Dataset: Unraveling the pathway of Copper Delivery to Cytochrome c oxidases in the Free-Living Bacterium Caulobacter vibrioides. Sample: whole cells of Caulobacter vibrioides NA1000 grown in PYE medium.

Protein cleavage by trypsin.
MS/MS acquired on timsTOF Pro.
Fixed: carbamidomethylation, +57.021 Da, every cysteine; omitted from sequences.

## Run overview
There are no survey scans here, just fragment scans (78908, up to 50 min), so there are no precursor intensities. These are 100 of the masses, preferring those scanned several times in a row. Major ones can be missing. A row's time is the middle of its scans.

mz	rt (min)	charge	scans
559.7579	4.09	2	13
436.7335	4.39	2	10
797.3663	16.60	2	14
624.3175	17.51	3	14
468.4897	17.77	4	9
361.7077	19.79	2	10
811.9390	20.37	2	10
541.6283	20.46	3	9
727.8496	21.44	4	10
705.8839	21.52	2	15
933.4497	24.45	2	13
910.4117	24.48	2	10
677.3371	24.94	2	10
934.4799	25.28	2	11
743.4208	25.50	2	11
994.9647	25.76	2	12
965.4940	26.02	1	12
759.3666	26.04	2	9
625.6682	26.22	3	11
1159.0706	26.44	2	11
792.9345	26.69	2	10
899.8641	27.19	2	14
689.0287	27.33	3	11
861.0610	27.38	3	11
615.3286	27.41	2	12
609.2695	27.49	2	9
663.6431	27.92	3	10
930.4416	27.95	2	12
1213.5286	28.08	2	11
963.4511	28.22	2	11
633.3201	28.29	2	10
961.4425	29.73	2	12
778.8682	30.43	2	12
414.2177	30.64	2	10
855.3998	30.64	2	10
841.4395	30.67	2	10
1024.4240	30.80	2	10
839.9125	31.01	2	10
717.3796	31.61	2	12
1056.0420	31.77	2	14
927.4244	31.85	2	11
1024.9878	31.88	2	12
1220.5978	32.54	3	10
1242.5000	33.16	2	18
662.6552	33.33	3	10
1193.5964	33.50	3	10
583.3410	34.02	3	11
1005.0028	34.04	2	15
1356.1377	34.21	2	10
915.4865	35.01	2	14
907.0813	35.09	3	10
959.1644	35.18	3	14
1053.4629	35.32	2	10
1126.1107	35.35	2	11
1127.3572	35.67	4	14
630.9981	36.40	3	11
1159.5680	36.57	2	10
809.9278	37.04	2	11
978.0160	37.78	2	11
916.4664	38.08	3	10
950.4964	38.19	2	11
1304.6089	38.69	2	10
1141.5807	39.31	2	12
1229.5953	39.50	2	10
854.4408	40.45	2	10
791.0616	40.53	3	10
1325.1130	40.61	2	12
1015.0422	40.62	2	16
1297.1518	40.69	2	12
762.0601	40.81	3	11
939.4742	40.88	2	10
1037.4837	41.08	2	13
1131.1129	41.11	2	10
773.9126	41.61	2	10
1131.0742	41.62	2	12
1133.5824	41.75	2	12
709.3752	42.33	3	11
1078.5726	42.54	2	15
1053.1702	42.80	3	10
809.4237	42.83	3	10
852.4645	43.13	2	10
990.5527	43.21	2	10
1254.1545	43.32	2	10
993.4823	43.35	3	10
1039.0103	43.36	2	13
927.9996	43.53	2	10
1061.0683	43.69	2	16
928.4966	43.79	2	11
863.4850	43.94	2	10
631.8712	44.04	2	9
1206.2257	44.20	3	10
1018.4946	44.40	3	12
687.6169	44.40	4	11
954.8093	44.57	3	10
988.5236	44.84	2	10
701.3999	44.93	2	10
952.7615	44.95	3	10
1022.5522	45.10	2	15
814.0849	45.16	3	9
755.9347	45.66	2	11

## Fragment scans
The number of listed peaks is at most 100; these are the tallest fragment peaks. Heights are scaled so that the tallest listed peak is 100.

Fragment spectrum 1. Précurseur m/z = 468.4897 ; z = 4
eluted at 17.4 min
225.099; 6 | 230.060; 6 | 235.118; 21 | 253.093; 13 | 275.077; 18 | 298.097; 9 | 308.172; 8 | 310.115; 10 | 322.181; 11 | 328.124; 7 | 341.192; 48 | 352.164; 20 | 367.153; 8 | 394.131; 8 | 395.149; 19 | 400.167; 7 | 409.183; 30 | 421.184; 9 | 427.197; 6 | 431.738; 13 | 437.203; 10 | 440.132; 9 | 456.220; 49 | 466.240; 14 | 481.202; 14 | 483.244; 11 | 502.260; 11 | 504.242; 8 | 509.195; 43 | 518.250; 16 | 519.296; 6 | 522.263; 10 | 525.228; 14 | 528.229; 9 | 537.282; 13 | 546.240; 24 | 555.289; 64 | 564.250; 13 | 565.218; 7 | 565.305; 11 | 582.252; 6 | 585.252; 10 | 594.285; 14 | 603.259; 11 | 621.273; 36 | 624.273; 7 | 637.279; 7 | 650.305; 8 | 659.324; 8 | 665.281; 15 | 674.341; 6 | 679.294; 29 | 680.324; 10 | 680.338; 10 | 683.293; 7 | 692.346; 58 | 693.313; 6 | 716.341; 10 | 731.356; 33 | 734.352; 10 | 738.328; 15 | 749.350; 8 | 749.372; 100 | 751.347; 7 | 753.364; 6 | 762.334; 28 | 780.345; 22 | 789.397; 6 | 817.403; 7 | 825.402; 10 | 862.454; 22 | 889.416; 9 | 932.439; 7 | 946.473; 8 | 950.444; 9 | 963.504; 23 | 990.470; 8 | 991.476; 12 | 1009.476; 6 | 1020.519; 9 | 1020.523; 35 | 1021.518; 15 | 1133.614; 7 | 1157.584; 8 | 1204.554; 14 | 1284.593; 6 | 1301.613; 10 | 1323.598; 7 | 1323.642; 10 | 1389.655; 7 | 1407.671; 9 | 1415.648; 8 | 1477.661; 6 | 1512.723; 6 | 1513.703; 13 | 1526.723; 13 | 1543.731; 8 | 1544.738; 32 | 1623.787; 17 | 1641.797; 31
Ranked matches:
1) TKPHCNIGTIGHVDHGK [almost certain]
From: Elongation factor Tu (tufA, Q99QM0)
Marked peaks: 341.192 -> y3, 456.220 -> y4, 555.289 -> y5, 692.346 -> y6, 749.372 -> y7, 862.454 -> y8, 431.738 -> y8^2+, 963.504 -> y9, 1020.523 -> y10, 1133.614 -> y11, 1407.671 -> y13, 1544.738 -> y14, 1641.797 -> y15, 738.328 -> b6, 1009.476 -> b9, 537.282 -> y5-18, 674.341 -> y6-18, 731.356 -> y7-18, 946.473 -> y9-17, 502.260 -> y10-17^2+, 1389.655 -> y13-18, 1526.723 -> y14-18, 1623.787 -> y15-18, 991.476 -> b9-18, 650.305 -> b12-17^2+, 1512.723 -> b14-18, 1513.703 -> b14-17, 825.402 -> b15-18^2+, 225.099 -> internal DH-28, 235.118 -> internal PH, 253.093 -> internal DH, 298.097 -> internal HC, 308.172 -> internal IGH, 310.115 -> internal DHG, 352.164 -> internal HVD, 395.149 -> internal PHC, 409.183 -> internal GHVD, 509.195 -> internal PHCN, 679.294 -> internal PHCNIG, 1021.518 -> y10 isotope

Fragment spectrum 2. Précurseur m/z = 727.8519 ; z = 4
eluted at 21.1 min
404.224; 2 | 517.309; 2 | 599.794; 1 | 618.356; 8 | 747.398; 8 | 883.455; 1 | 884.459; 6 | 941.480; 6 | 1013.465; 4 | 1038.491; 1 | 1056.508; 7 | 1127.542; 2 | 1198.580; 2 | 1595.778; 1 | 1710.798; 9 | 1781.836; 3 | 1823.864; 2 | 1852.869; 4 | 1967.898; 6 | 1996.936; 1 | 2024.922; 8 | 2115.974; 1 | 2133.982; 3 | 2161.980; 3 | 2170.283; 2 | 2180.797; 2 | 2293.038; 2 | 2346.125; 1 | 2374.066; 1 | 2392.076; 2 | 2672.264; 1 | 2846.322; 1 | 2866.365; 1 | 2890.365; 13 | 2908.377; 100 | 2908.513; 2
Ranked matches:
1) SMNNVGRPTRPEAANDAAN(+0.98)GHETLTGAR [highly likely]
From: Probable glycine dehydrogenase (decarboxylating) subunit 2 (gcvPB, A0A0H3CCC5)
Marked peaks: 404.224 -> y4, 517.309 -> y5, 618.356 -> y6, 747.398 -> y7, 884.459 -> y8, 941.480 -> y9, 1056.508 -> y10, 1127.542 -> y11, 1198.580 -> y12, 599.794 -> y12^2+, 1595.778 -> b15, 1710.798 -> b16, 1781.836 -> b17, 1852.869 -> b18, 1967.898 -> b19, 2024.922 -> b20, 2161.980 -> b21, 2392.076 -> b23, 1038.491 -> y10-18, 2346.125 -> y23-17, 2374.066 -> b23-18, 1996.936 -> a20, 2133.982 -> a21, 2908.377 -> parent

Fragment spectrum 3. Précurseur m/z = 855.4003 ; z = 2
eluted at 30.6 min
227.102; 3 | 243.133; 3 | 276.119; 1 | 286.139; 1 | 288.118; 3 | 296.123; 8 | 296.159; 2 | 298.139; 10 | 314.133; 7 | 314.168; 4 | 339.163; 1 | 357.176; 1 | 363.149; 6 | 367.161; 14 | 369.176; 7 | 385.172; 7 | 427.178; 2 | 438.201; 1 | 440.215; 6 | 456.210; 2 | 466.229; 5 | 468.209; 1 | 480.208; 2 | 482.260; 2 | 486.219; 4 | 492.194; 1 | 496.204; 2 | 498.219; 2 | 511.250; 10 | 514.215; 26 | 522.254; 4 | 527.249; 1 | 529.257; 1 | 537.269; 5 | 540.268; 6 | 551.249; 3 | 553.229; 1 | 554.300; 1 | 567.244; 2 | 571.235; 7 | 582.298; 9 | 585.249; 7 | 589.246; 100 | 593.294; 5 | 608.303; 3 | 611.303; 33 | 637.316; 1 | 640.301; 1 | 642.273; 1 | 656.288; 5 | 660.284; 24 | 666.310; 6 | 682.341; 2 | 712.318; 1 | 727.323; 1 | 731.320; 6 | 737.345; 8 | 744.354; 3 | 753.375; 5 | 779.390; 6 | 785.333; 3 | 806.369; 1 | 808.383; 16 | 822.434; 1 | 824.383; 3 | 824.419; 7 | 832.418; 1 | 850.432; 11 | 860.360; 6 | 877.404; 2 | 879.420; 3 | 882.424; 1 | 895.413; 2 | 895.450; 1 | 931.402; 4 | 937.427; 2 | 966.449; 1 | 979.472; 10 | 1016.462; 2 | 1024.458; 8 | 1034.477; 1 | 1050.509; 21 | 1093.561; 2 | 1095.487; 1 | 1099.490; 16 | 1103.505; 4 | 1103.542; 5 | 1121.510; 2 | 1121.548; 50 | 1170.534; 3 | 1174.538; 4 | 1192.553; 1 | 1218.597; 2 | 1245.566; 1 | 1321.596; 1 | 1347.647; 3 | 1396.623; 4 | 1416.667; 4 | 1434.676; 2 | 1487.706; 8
Ranked matches:
1) ELAPEAPAAEAAPESAEG [almost certain]
From: Small ribosomal subunit protein uS2 (rpsB, B8GWS3)
Marked peaks: 276.119 -> y3, 363.149 -> y4, 492.194 -> y5, 589.246 -> y6, 660.284 -> y7, 731.320 -> y8, 860.360 -> y9, 931.402 -> y10, 1099.490 -> y12, 1170.534 -> y13, 1396.623 -> y15, 243.133 -> b2, 314.168 -> b3, 540.268 -> b5, 611.303 -> b6, 779.390 -> b8, 850.432 -> b9, 979.472 -> b10, 1050.509 -> b11, 1121.548 -> b12, 1218.597 -> b13, 1347.647 -> b14, 1434.676 -> b15, 571.235 -> y6-18, 642.273 -> y7-18, 296.159 -> b3-18, 522.254 -> b5-18, 593.294 -> b6-18, 832.418 -> b9-18, 1103.542 -> b12-18, 1416.667 -> b15-18, 1487.706 -> b16-18, 822.434 -> a9, 227.102 -> internal PE, 288.118 -> internal ESA, 296.123 -> internal PES-18, 298.139 -> internal APE, 314.133 -> internal PES, 369.176 -> internal APEA, 385.172 -> internal APES, 440.215 -> internal PAAEA, 466.229 -> internal PEAPA, 511.250 -> internal PAAEAA, 514.215 -> internal PESAE, 537.269 -> internal PEAPAA

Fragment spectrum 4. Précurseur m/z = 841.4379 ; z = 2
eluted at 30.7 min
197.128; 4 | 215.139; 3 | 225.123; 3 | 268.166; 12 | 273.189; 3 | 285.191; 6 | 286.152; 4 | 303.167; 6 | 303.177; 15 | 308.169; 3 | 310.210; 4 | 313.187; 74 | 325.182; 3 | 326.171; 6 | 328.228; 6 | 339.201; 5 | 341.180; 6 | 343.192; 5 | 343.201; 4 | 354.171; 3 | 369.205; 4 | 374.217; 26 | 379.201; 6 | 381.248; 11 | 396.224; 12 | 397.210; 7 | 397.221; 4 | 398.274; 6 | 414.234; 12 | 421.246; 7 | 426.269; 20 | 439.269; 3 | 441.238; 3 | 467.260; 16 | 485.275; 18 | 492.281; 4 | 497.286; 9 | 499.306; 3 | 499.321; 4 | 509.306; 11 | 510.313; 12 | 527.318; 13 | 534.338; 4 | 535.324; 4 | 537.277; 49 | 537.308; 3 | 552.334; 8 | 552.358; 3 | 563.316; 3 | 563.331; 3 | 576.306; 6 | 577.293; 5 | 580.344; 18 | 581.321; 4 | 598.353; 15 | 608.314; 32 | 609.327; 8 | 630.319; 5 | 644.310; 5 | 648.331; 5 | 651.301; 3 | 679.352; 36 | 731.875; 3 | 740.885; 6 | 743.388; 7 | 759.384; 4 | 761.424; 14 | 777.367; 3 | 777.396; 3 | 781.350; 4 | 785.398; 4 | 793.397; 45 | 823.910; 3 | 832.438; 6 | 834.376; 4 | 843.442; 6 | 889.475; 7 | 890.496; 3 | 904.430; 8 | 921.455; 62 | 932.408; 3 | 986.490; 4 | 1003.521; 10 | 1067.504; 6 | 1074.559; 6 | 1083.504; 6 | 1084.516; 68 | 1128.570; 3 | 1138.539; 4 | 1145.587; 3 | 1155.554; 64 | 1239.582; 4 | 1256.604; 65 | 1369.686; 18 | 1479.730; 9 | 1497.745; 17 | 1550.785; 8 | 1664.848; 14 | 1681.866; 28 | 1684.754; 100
Ranked matches:
1) IAQLTAYQNAAYAQR [almost certain]
From: 2-oxoacid ferredoxin oxidoreductase Vor (vor, A0A0H3CCR2)
Marked peaks: 303.177 -> y2, 374.217 -> y3, 537.277 -> y4, 608.314 -> y5, 679.352 -> y6, 793.397 -> y7, 921.455 -> y8, 1084.516 -> y9, 1155.554 -> y10, 1256.604 -> y11, 1369.686 -> y12, 1497.745 -> y13, 313.187 -> b3, 426.269 -> b4, 527.318 -> b5, 598.353 -> b6, 761.424 -> b7, 889.475 -> b8, 1003.521 -> b9, 1074.559 -> b10, 1145.587 -> b11, 286.152 -> y2-17, 904.430 -> y8-17, 1138.539 -> y10-17, 1239.582 -> y11-17, 1479.730 -> y13-18, 1550.785 -> y14-18, 509.306 -> b5-18, 580.344 -> b6-18, 986.490 -> b9-17, 1128.570 -> b11-17, 285.191 -> a3, 398.274 -> a4, 499.321 -> a5, 832.438 -> parent-18^2+, 1681.866 -> parent, 197.128 -> internal LT-18, 215.139 -> internal LT, 414.234 -> internal AQLT

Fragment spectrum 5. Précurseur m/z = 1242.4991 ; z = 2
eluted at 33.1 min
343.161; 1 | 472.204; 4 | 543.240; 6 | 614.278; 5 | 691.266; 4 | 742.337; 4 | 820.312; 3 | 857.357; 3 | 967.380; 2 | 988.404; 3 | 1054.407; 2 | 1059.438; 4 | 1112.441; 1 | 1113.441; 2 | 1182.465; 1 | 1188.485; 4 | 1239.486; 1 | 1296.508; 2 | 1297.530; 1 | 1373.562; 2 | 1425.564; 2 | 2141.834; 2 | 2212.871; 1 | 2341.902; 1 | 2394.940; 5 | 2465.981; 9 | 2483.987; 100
Ranked matches:
1) AAEAEAAQDMAEGGAGSFEGDHYEA [almost certain]
From: Large ribosomal subunit protein bL9 (rplI, B8GVN4)
Marked peaks: 691.266 -> y6, 820.312 -> y7, 967.380 -> y8, 1054.407 -> y9, 1182.465 -> y11, 1239.486 -> y12, 1296.508 -> y13, 1425.564 -> y14, 2141.834 -> y21, 2212.871 -> y22, 2341.902 -> y23, 343.161 -> b4, 472.204 -> b5, 543.240 -> b6, 614.278 -> b7, 742.337 -> b8, 857.357 -> b9, 988.404 -> b10, 1059.438 -> b11, 1188.485 -> b12, 1373.562 -> b15, 2394.940 -> b24, 2483.987 -> parent

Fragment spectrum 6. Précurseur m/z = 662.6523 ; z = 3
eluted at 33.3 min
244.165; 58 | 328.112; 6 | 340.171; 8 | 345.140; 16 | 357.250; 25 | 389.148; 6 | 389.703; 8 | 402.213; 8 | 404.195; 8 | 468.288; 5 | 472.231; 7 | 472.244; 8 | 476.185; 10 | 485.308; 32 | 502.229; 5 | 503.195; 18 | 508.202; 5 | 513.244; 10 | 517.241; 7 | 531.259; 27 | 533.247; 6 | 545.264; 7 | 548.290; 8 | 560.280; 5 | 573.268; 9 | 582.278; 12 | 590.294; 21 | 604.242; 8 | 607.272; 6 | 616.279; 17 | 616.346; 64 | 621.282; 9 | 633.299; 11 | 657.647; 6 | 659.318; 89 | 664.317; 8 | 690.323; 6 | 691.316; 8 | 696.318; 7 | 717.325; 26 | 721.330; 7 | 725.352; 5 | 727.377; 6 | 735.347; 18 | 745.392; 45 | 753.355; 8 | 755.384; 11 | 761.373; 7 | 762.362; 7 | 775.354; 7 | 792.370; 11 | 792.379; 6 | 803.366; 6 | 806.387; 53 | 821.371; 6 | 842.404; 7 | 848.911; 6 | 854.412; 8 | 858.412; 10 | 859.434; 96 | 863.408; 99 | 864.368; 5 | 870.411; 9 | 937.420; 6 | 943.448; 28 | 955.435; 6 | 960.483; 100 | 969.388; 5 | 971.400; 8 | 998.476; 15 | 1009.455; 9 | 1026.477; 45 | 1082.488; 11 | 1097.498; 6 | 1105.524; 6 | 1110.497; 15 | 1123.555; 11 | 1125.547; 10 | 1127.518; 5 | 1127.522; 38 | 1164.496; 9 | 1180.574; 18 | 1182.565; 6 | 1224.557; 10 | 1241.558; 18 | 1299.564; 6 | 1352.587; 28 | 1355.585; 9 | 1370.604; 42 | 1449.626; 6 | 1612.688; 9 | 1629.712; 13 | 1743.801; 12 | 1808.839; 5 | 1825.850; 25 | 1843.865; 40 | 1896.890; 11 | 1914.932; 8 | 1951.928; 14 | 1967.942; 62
Ranked matches:
1) AAMKEQFGYTNEMQIPK [almost certain]
From: Large ribosomal subunit protein uL5 (rplE, B8H4E6)
Marked peaks: 244.165 -> y2, 357.250 -> y3, 485.308 -> y4, 616.346 -> y5, 745.392 -> y6, 859.434 -> y7, 960.483 -> y8, 1123.555 -> y9, 1180.574 -> y10, 664.317 -> y11^2+, 1843.865 -> y15, 1914.932 -> y16, 402.213 -> b4, 531.259 -> b5, 659.318 -> b6, 806.387 -> b7, 863.408 -> b8, 1026.477 -> b9, 1127.518 -> b10, 1241.558 -> b11, 621.282 -> b11^2+, 1370.604 -> b12, 1629.712 -> b14, 468.288 -> y4-17, 727.377 -> y6-18, 842.404 -> y7-17, 943.448 -> y8-17, 472.231 -> y8-17^2+, 1105.524 -> y9-18, 582.278 -> y10-17^2+, 1825.850 -> y15-18, 1896.890 -> y16-18, 513.244 -> b5-18, 1009.455 -> b9-17, 1110.497 -> b10-17, 1224.557 -> b11-17, 1352.587 -> b12-18, 1612.688 -> b14-17, 998.476 -> a9, 345.140 -> internal TNE, 389.148 -> internal EMQ, 476.185 -> internal TNEM, 502.229 -> internal EMQI, 503.195 -> internal NEMQ, 508.202 -> internal YTNE, 517.241 -> internal MKEQ

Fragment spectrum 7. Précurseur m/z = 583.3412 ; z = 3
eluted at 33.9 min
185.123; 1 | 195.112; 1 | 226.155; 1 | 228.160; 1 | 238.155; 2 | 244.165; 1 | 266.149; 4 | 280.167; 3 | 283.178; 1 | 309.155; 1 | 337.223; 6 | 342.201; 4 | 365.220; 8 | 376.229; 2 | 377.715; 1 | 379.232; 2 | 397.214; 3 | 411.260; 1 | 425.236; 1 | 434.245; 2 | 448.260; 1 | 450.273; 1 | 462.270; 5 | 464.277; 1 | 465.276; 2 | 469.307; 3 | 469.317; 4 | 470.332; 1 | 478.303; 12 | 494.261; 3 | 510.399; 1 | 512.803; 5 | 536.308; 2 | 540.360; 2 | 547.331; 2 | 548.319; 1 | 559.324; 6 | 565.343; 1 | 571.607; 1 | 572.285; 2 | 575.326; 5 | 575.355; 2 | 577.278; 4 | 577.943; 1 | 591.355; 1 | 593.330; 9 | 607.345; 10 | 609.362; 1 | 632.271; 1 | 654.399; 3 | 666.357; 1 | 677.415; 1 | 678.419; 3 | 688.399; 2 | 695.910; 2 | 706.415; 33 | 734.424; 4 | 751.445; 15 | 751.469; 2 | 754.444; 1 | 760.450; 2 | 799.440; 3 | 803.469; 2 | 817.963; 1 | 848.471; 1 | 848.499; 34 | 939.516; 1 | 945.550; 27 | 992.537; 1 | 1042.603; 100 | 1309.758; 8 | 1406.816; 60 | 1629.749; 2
Ranked matches:
1) IDLPPAVPPPPNAPKPK [almost certain]
From: ExbD-family protein (CCNA_00324, A0A0H3C4A4)
Marked peaks: 244.165 -> y2, 469.317 -> y4, 540.360 -> y5, 654.399 -> y6, 751.445 -> y7, 376.229 -> y7^2+, 848.499 -> y8, 945.550 -> y9, 1042.603 -> y10, 1309.758 -> y13, 1406.816 -> y14, 760.450 -> y15^2+, 817.963 -> y16^2+, 342.201 -> b3, 536.308 -> b5, 607.345 -> b6, 706.415 -> b7, 803.469 -> b8, 226.155 -> y2-18, 734.424 -> y7-17, 688.399 -> b7-18, 678.419 -> a7, 195.112 -> internal PP, 266.149 -> internal PPA, 309.155 -> internal PPN, 365.220 -> internal PPAV, 379.232 -> internal LPPA, 462.270 -> internal PPAVP, 559.324 -> internal PPAVPP

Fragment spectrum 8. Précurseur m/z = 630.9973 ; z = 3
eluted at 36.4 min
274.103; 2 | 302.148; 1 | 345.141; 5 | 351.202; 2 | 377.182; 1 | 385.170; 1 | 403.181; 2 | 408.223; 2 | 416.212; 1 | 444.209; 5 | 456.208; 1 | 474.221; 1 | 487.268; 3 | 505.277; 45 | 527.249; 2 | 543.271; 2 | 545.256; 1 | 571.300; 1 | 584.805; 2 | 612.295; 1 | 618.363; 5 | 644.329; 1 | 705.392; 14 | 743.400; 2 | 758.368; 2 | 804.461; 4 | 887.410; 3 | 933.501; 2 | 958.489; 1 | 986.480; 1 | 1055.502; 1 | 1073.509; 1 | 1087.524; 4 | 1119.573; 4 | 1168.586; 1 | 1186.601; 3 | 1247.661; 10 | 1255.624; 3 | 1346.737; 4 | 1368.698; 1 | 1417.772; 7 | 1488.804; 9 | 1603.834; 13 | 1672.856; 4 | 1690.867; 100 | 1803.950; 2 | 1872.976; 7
Ranked matches:
1) SISDAAVKGEEVSIPGFGK [almost certain]
From: DNA-binding protein HU (CCNA_02416, A0A0H3CAE3)
Marked peaks: 351.202 -> y3, 408.223 -> y4, 505.277 -> y5, 618.363 -> y6, 705.392 -> y7, 804.461 -> y8, 933.501 -> y9, 1119.573 -> y11, 1247.661 -> y12, 1346.737 -> y13, 1417.772 -> y14, 1488.804 -> y15, 1603.834 -> y16, 1690.867 -> y17, 1803.950 -> y18, 403.181 -> b4, 474.221 -> b5, 545.256 -> b6, 644.329 -> b7, 958.489 -> b10, 1087.524 -> b11, 1186.601 -> b12, 1672.856 -> y17-18, 385.170 -> b4-18, 456.208 -> b5-18, 527.249 -> b6-18, 1168.586 -> b12-18, 584.805 -> b12-18^2+, 1255.624 -> b13-18, 1368.698 -> b14-18, 274.103 -> internal SDA, 302.148 -> internal PGF, 345.141 -> internal SDAA, 444.209 -> internal KGEE

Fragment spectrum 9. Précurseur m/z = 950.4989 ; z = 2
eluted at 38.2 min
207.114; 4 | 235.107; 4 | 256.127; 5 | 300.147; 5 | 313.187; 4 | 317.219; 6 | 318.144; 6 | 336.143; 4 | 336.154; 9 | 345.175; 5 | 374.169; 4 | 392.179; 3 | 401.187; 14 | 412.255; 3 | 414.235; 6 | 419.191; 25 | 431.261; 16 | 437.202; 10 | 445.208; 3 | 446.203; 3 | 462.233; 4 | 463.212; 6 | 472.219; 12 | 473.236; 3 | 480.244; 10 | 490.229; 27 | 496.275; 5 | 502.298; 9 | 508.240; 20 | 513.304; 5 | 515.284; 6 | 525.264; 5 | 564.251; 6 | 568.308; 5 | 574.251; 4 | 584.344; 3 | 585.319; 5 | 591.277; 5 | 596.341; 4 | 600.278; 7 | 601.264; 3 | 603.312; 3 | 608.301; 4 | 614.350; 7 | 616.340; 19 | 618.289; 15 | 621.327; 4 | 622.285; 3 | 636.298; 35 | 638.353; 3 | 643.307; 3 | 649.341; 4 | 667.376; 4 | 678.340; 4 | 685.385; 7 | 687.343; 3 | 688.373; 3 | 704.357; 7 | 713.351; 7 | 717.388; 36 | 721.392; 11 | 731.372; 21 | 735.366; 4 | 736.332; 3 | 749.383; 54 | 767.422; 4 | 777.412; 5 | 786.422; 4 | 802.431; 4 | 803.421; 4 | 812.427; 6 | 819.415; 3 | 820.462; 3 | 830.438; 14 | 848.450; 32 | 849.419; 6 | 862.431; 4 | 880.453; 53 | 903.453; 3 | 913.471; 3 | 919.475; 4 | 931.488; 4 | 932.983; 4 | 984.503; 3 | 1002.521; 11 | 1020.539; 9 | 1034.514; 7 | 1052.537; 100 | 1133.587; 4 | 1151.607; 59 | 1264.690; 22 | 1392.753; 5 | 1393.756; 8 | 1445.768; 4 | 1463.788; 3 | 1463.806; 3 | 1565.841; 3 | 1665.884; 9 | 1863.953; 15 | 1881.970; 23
Ranked matches:
1) AYTTAQLVTAYTNANLGK [almost certain]
From: S-layer protein (rsaA, P35828)
Marked peaks: 317.219 -> y3, 431.261 -> y4, 502.298 -> y5, 616.340 -> y6, 717.388 -> y7, 880.453 -> y8, 1052.537 -> y10, 1151.607 -> y11, 1264.690 -> y12, 1392.753 -> y13, 1463.788 -> y14, 1665.884 -> y16, 235.107 -> b2, 336.154 -> b3, 437.202 -> b4, 508.240 -> b5, 636.298 -> b6, 749.383 -> b7, 848.450 -> b8, 1020.539 -> b10, 414.235 -> y4-17, 1133.587 -> y11-18, 1445.768 -> y14-18, 318.144 -> b3-18, 419.191 -> b4-18, 490.229 -> b5-18, 618.289 -> b6-18, 731.372 -> b7-18, 830.438 -> b8-18, 931.488 -> b9-18, 1002.521 -> b10-18, 207.114 -> a2, 480.244 -> a5, 608.301 -> a6, 721.392 -> a7, 820.462 -> a8, 313.187 -> internal AQL, 412.255 -> internal AQLV, 1393.756 -> y13 isotope

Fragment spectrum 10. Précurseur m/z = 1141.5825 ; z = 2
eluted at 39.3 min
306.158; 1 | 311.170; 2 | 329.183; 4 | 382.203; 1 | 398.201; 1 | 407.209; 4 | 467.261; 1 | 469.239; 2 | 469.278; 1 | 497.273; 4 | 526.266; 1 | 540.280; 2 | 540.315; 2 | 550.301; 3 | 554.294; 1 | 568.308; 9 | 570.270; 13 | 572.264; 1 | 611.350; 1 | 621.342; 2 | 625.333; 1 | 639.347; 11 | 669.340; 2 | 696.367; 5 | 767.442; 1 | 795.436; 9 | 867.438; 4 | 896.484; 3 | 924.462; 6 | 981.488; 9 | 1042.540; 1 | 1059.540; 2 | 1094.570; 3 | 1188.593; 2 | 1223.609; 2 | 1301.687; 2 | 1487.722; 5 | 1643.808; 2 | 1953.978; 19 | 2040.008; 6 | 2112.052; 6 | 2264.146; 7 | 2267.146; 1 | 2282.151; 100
Ranked matches:
1) AVASPAAAGVTYELGGPTVYTMR [almost certain]
From: NADH-ubiquinone oxidoreductase subunit (CCNA_03718, A0A0H3CCA7)
Marked peaks: 306.158 -> y2, 407.209 -> y3, 570.270 -> y4, 669.340 -> y5, 867.438 -> y7, 924.462 -> y8, 981.488 -> y9, 1094.570 -> y10, 1223.609 -> y11, 1487.722 -> y13, 1643.808 -> y15, 1953.978 -> y19, 2112.052 -> y21, 329.183 -> b4, 497.273 -> b6, 568.308 -> b7, 639.347 -> b8, 696.367 -> b9, 795.436 -> b10, 896.484 -> b11, 1059.540 -> b12, 1188.593 -> b13, 1301.687 -> b14, 311.170 -> b4-18, 550.301 -> b7-18, 621.342 -> b8-18, 469.278 -> a6, 540.315 -> a7, 611.350 -> a8, 767.442 -> a10, 2282.151 -> parent, 467.261 -> internal PAAAGV

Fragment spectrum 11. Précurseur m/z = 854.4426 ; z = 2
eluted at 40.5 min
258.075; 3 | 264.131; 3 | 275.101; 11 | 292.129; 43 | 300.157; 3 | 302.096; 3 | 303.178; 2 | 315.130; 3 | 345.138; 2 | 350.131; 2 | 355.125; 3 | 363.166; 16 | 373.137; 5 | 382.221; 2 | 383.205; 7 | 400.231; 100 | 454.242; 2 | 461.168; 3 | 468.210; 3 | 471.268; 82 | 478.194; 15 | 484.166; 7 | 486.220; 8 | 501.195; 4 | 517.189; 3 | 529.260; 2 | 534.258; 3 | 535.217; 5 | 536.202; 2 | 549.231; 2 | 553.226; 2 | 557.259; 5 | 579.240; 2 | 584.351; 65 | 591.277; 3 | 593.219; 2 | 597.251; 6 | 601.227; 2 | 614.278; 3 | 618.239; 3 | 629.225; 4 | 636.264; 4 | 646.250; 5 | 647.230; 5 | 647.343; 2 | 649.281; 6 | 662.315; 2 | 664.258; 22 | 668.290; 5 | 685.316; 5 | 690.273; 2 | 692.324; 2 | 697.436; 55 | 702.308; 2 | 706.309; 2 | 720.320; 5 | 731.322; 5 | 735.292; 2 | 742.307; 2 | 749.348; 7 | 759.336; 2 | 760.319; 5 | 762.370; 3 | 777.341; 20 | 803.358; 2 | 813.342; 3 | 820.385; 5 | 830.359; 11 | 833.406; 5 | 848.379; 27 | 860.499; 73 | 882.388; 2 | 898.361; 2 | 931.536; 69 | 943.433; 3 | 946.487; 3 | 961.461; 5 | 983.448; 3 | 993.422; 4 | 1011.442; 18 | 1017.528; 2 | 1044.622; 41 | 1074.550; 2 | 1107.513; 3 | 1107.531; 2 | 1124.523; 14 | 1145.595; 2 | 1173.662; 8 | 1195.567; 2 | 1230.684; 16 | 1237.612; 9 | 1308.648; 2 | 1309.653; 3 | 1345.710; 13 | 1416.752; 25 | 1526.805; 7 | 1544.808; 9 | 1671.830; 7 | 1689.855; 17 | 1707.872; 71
Ranked matches:
1) YQADGELAYILAPQR [almost certain]
From: Large ribosomal subunit protein uL2 (rplB, B8H4D7)
Marked peaks: 303.178 -> y2, 400.231 -> y3, 471.268 -> y4, 584.351 -> y5, 697.436 -> y6, 860.499 -> y7, 931.536 -> y8, 1044.622 -> y9, 1173.662 -> y10, 1230.684 -> y11, 1345.710 -> y12, 1416.752 -> y13, 1544.808 -> y14, 292.129 -> b2, 363.166 -> b3, 478.194 -> b4, 535.217 -> b5, 664.258 -> b6, 777.341 -> b7, 848.379 -> b8, 1011.442 -> b9, 1124.523 -> b10, 1237.612 -> b11, 1308.648 -> b12, 382.221 -> y3-18, 383.205 -> y3-17, 454.242 -> y4-17, 1526.805 -> y14-18, 275.101 -> b2-17, 461.168 -> b4-17, 646.250 -> b6-18, 647.230 -> b6-17, 759.336 -> b7-18, 760.319 -> b7-17, 993.422 -> b9-18, 264.131 -> a2, 636.264 -> a6, 749.348 -> a7, 820.385 -> a8, 983.448 -> a9, 1707.872 -> parent, 300.157 -> internal GEL, 302.096 -> internal DGE, 315.130 -> internal QAD, 373.137 -> internal ADGE, 1309.653 -> b12 isotope

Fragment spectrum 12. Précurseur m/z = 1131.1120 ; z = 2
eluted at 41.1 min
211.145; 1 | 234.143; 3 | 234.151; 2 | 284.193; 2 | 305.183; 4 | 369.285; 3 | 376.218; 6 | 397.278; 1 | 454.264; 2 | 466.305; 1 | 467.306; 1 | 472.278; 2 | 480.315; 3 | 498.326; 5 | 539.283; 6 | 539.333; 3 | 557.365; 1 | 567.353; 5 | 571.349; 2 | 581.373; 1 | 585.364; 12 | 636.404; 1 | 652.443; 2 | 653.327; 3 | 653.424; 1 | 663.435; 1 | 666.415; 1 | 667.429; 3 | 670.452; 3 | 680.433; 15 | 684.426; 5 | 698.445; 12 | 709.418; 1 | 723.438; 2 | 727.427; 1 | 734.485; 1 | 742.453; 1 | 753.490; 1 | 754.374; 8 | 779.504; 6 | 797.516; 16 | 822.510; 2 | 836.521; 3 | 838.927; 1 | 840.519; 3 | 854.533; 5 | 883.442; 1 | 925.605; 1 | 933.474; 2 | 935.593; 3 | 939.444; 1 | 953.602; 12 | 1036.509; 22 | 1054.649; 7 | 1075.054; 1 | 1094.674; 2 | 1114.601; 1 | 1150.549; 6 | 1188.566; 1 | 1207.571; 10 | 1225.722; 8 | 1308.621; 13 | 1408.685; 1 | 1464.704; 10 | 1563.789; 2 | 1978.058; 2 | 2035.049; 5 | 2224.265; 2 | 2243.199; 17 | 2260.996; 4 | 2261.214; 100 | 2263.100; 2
Ranked matches:
1) IIGITSIVGVTGNPGQTNYAASK [almost certain]
From: 3-oxoacyl-[acyl-carrier-protein] reductase (CCNA_01747, A0A0H3C8Q3)
Marked peaks: 234.143 -> y2, 305.183 -> y3, 376.218 -> y4, 539.283 -> y5, 653.327 -> y6, 754.374 -> y7, 939.444 -> y9, 1036.509 -> y10, 1150.549 -> y11, 1207.571 -> y12, 1308.621 -> y13, 1464.704 -> y15, 1563.789 -> y16, 838.927 -> y17^2+, 2035.049 -> y21, 284.193 -> b3, 397.278 -> b4, 498.326 -> b5, 585.364 -> b6, 698.445 -> b7, 797.516 -> b8, 854.533 -> b9, 953.602 -> b10, 1054.649 -> b11, 1225.722 -> b13, 480.315 -> b5-18, 567.353 -> b6-18, 680.433 -> b7-18, 779.504 -> b8-18, 836.521 -> b9-18, 935.593 -> b10-18, 369.285 -> a4, 557.365 -> a6, 670.452 -> a7, 925.605 -> a10, 2261.214 -> parent

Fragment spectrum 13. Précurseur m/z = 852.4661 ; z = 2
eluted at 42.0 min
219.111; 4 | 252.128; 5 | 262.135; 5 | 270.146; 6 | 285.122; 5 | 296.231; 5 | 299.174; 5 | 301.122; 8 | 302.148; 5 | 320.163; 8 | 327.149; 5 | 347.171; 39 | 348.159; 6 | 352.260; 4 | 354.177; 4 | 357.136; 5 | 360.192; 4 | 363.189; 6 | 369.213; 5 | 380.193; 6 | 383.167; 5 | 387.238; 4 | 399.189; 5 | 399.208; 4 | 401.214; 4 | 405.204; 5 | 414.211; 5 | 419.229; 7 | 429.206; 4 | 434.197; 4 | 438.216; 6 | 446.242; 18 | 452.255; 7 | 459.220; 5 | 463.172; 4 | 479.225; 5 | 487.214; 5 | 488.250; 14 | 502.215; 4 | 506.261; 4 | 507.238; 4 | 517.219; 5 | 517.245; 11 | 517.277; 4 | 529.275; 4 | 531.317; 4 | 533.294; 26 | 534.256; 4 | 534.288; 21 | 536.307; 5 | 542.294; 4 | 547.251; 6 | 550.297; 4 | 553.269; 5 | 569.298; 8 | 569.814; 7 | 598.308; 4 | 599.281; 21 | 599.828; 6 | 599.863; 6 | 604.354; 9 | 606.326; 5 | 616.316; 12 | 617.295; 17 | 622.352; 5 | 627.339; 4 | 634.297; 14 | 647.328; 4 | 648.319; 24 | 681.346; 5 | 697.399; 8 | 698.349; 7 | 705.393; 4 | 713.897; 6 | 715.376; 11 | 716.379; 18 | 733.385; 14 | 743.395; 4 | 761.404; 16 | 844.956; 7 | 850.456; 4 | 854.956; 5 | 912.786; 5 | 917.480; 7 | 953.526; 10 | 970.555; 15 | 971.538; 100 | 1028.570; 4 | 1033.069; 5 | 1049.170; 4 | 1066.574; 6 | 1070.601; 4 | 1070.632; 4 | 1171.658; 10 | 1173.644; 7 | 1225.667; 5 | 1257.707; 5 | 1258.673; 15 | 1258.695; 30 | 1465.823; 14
Ranked matches:
1) FAQVSTVPIIN(+0.98)GLTDK [almost certain]
From: Ornithine carbamoyltransferase (argF, Q9A653)
Marked peaks: 262.135 -> y2, 363.189 -> y3, 533.294 -> y5, 648.319 -> y6, 761.404 -> y7, 971.538 -> y9, 1070.601 -> y10, 1258.695 -> y12, 219.111 -> b2, 347.171 -> b3, 446.242 -> b4, 733.385 -> b7, 1171.658 -> b11, 743.395 -> y7-18, 953.526 -> y9-18, 429.206 -> b4-17, 616.316 -> b6-18, 617.295 -> b6-17, 715.376 -> b7-18, 705.393 -> a7

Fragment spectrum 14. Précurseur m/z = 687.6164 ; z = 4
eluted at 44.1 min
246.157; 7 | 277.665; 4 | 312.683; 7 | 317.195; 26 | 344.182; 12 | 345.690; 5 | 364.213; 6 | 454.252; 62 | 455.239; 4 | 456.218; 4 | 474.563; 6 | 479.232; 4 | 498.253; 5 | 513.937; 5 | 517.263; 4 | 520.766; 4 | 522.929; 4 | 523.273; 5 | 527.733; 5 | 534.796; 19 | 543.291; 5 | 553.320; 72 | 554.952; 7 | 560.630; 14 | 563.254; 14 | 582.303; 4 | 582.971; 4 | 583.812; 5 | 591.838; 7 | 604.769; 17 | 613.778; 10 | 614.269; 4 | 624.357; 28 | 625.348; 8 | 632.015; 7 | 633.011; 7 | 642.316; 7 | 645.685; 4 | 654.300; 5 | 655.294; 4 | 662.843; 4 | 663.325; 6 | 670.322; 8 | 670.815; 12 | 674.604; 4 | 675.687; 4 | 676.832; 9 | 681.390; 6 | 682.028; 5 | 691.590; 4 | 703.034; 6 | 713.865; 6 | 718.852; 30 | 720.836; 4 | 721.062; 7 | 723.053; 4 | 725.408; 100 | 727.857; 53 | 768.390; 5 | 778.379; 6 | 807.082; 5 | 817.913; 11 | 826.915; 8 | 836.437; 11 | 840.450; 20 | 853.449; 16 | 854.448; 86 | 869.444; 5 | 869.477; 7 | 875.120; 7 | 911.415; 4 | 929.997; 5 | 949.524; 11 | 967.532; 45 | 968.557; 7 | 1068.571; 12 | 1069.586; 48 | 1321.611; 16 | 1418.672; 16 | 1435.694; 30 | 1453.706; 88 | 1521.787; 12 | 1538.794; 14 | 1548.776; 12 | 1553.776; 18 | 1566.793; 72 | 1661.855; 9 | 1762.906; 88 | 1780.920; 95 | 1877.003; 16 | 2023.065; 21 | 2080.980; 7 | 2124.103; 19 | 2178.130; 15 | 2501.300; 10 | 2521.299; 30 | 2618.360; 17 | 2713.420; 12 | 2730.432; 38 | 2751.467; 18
Ranked matches:
1) KVTGSDAHDRVDATIITLETAVHAAR [almost certain]
From: Host cell attachment protein (CCNA_02604, A0A0H3CAZ2)
Marked peaks: 246.157 -> y2, 317.195 -> y3, 454.252 -> y4, 553.320 -> y5, 624.357 -> y6, 312.683 -> y6^2+, 725.408 -> y7, 854.448 -> y8, 967.532 -> y9, 1068.571 -> y10, 534.796 -> y10^2+, 807.082 -> y23^3+, 911.415 -> b9, 456.218 -> b9^2+, 676.832 -> b13^2+, 1453.706 -> b14, 1566.793 -> b15, 522.929 -> b15^3+, 840.450 -> b16^2+, 560.630 -> b16^3+, 1780.920 -> b17, 632.015 -> b18^3+, 2023.065 -> b19, 2124.103 -> b20, 836.437 -> y8-18, 949.524 -> y9-18, 642.316 -> b7-17, 778.379 -> b8-18, 1435.694 -> b14-18, 718.852 -> b14-17^2+, 1548.776 -> b15-18, 1661.855 -> b16-18, 1762.906 -> b17-18, 1877.003 -> b18-17, 2178.130 -> b21-17, 1538.794 -> a15, 344.182 -> internal TLE

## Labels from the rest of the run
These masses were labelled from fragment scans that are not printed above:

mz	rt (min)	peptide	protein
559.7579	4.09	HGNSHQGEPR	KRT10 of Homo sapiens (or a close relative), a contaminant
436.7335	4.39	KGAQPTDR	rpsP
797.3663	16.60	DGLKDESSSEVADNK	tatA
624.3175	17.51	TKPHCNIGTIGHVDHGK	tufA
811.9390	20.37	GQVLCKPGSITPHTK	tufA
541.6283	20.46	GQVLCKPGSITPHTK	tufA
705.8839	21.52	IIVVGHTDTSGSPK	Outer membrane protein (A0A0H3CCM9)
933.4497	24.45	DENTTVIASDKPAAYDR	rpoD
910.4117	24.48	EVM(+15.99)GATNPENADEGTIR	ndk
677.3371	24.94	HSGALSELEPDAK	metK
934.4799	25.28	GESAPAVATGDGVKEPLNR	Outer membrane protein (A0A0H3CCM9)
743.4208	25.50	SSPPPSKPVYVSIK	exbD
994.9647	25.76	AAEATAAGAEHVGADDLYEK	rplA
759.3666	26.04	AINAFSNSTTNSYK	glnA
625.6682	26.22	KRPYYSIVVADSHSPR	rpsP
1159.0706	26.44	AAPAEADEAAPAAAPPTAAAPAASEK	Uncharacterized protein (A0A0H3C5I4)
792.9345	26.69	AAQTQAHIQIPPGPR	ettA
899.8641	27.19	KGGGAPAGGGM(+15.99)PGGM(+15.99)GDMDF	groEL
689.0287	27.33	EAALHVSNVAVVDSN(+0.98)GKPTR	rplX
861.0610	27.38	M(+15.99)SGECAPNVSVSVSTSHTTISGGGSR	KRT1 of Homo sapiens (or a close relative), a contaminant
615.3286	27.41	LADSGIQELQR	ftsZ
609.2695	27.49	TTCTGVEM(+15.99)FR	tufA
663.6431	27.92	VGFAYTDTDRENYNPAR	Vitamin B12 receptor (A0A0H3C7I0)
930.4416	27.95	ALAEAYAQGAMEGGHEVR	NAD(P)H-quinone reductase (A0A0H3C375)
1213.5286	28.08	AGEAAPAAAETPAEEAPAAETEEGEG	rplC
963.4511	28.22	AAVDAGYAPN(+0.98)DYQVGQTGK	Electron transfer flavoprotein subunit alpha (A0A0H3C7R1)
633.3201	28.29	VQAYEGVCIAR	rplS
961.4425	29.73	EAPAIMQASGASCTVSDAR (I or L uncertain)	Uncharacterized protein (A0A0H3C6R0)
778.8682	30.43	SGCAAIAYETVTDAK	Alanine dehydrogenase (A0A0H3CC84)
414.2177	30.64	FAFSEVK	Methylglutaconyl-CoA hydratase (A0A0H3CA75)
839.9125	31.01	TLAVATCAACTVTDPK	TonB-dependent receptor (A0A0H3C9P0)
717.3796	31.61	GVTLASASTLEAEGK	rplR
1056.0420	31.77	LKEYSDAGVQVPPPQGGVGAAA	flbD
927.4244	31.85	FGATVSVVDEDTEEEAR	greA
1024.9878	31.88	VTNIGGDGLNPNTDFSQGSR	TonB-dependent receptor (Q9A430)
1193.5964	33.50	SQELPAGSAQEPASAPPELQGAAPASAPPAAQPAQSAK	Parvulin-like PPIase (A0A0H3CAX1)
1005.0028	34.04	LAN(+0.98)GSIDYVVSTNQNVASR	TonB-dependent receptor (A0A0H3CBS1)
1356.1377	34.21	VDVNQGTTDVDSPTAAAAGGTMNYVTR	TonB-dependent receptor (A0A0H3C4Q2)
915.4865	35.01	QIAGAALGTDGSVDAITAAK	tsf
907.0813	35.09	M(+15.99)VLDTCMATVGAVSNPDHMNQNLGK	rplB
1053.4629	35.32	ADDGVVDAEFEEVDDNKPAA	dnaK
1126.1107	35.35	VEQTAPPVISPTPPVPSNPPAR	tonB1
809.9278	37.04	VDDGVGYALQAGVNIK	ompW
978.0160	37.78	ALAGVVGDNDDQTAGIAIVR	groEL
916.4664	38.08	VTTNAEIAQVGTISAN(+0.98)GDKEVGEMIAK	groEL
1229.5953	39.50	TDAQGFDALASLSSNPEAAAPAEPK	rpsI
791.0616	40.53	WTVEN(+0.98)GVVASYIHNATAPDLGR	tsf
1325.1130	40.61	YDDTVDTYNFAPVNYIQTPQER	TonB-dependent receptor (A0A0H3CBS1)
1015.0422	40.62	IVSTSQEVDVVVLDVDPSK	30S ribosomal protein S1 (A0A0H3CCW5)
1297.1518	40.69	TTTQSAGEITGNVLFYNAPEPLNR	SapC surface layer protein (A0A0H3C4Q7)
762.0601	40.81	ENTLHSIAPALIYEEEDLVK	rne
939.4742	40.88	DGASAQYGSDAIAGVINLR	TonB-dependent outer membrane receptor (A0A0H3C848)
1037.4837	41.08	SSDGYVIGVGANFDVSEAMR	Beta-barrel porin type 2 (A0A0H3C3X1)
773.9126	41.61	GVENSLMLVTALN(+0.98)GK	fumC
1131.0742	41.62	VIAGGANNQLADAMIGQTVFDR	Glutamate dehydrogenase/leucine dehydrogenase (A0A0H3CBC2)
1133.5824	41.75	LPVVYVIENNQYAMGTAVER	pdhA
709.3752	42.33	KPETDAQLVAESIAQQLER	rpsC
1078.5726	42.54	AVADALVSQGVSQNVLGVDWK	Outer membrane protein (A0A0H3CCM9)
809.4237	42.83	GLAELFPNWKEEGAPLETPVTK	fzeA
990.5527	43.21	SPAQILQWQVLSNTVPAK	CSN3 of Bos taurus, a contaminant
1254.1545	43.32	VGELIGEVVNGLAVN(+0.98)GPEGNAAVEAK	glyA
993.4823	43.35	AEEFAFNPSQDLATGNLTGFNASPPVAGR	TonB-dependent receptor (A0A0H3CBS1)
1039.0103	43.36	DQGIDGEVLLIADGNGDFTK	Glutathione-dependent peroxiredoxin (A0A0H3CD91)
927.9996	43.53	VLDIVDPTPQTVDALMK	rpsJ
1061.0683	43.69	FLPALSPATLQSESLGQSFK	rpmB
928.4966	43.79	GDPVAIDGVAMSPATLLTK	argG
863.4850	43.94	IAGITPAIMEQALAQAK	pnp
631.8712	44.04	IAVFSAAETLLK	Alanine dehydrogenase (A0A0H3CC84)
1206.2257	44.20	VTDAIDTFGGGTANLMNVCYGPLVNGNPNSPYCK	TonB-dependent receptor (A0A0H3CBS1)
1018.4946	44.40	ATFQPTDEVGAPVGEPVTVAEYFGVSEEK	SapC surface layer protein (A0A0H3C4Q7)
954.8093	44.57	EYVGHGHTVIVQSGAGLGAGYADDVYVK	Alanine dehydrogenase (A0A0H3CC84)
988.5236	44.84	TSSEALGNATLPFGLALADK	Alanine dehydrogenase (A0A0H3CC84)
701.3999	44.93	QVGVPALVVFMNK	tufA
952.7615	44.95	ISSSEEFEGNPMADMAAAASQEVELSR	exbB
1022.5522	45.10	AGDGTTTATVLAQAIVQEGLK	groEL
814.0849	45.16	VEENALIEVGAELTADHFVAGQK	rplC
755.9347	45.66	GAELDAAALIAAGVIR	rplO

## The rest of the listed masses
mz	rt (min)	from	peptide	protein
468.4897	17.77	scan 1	TKPHCNIGTIGHVDHGK	tufA
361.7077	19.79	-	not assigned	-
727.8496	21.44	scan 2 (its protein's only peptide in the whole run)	SMNNVGRPTRPEAANDAAN(+0.98)GHETLTGAR	gcvPB (rests on one peptide)
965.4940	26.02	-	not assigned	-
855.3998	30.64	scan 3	ELAPEAPAAEAAPESAEG	rpsB
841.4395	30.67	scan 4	IAQLTAYQNAAYAQR	vor
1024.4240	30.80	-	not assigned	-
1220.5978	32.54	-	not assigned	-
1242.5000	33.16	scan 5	AAEAEAAQDMAEGGAGSFEGDHYEA	rplI
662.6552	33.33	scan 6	AAMKEQFGYTNEMQIPK	rplE
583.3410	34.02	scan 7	IDLPPAVPPPPNAPKPK	ExbD-family protein (A0A0H3C4A4)
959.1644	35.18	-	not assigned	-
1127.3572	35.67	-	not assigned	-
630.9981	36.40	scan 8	SISDAAVKGEEVSIPGFGK	DNA-binding protein HU (A0A0H3CAE3)
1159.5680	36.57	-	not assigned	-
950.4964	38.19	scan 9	AYTTAQLVTAYTNANLGK	rsaA
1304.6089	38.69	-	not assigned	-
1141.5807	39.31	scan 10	AVASPAAAGVTYELGGPTVYTMR	NADH-ubiquinone oxidoreductase subunit (A0A0H3CCA7)
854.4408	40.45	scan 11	YQADGELAYILAPQR	rplB
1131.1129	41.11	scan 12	IIGITSIVGVTGNPGQTNYAASK	3-oxoacyl-[acyl-carrier-protein] reductase (A0A0H3C8Q3)
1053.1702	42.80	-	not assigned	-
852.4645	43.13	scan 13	FAQVSTVPIIN(+0.98)GLTDK	argF
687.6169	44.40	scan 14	KVTGSDAHDRVDATIITLETAVHAAR	Host cell attachment protein (A0A0H3CAZ2)

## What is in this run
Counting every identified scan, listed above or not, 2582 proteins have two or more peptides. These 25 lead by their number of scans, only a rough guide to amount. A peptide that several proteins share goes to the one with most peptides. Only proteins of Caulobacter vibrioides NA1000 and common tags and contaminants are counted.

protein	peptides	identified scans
DNA-directed RNA polymerase subunit beta' (rpoC, Q9AAU1)	126	450
DNA-directed RNA polymerase subunit beta (rpoB, B8GZW7)	116	437
Chaperonin GroEL (groEL, B8H163)	76	416
Elongation factor Tu (tufA, Q99QM0)	52	388
TonB-dependent receptor (CC_3013, Q9A430)	99	371
Elongation factor G (fusA, B8H414)	86	367
TonB-dependent receptor (CCNA_00210, A0A0H3C4Q2)	74	365
Keratin, type II cytoskeletal 1 (KRT1, P04264, Homo sapiens), a common contaminant	78	325
TonB-dependent receptor (CCNA_02910, A0A0H3CBS1)	70	313
Chaperone protein DnaK (dnaK, P20442)	72	309
Chaperone protein ClpB (clpB, Q9A9T4)	86	305
30S ribosomal protein S1 (CCNA_03702, A0A0H3CCW5)	64	305
Pyruvate, phosphate dikinase (CCNA_01538, A0A0H3C7L8)	61	254
Vitamin B12 receptor (CCNA_01826, A0A0H3C7I0)	52	236
Bifunctional protein PutA (putA, A0A0H3C5Q1)	79	235
ATP synthase subunit beta (atpD, Q9A2V9)	58	229
NAD-specific glutamate dehydrogenase GdhZ (gdhZ, A0A0H3C571)	86	224
TonB-dependent receptor (CCNA_03248, A0A0H3CB68)	69	221
TonB-dependent outer membrane receptor (CCNA_01034, A0A0H3C8G9)	56	214
Trigger factor (tig, B8GX17)	46	214
Translation initiation factor IF-2 (infB, Q9AC25)	67	212
Alanine dehydrogenase (CCNA_03689, A0A0H3CC84)	38	206
ATP synthase subunit alpha (atpA, B8H5I2)	54	204
Polyribonucleotide nucleotidyltransferase (pnp, B8GWZ0)	51	203
Keratin, type I cytoskeletal 9 (KRT9, P35527, Homo sapiens), a common contaminant	52	198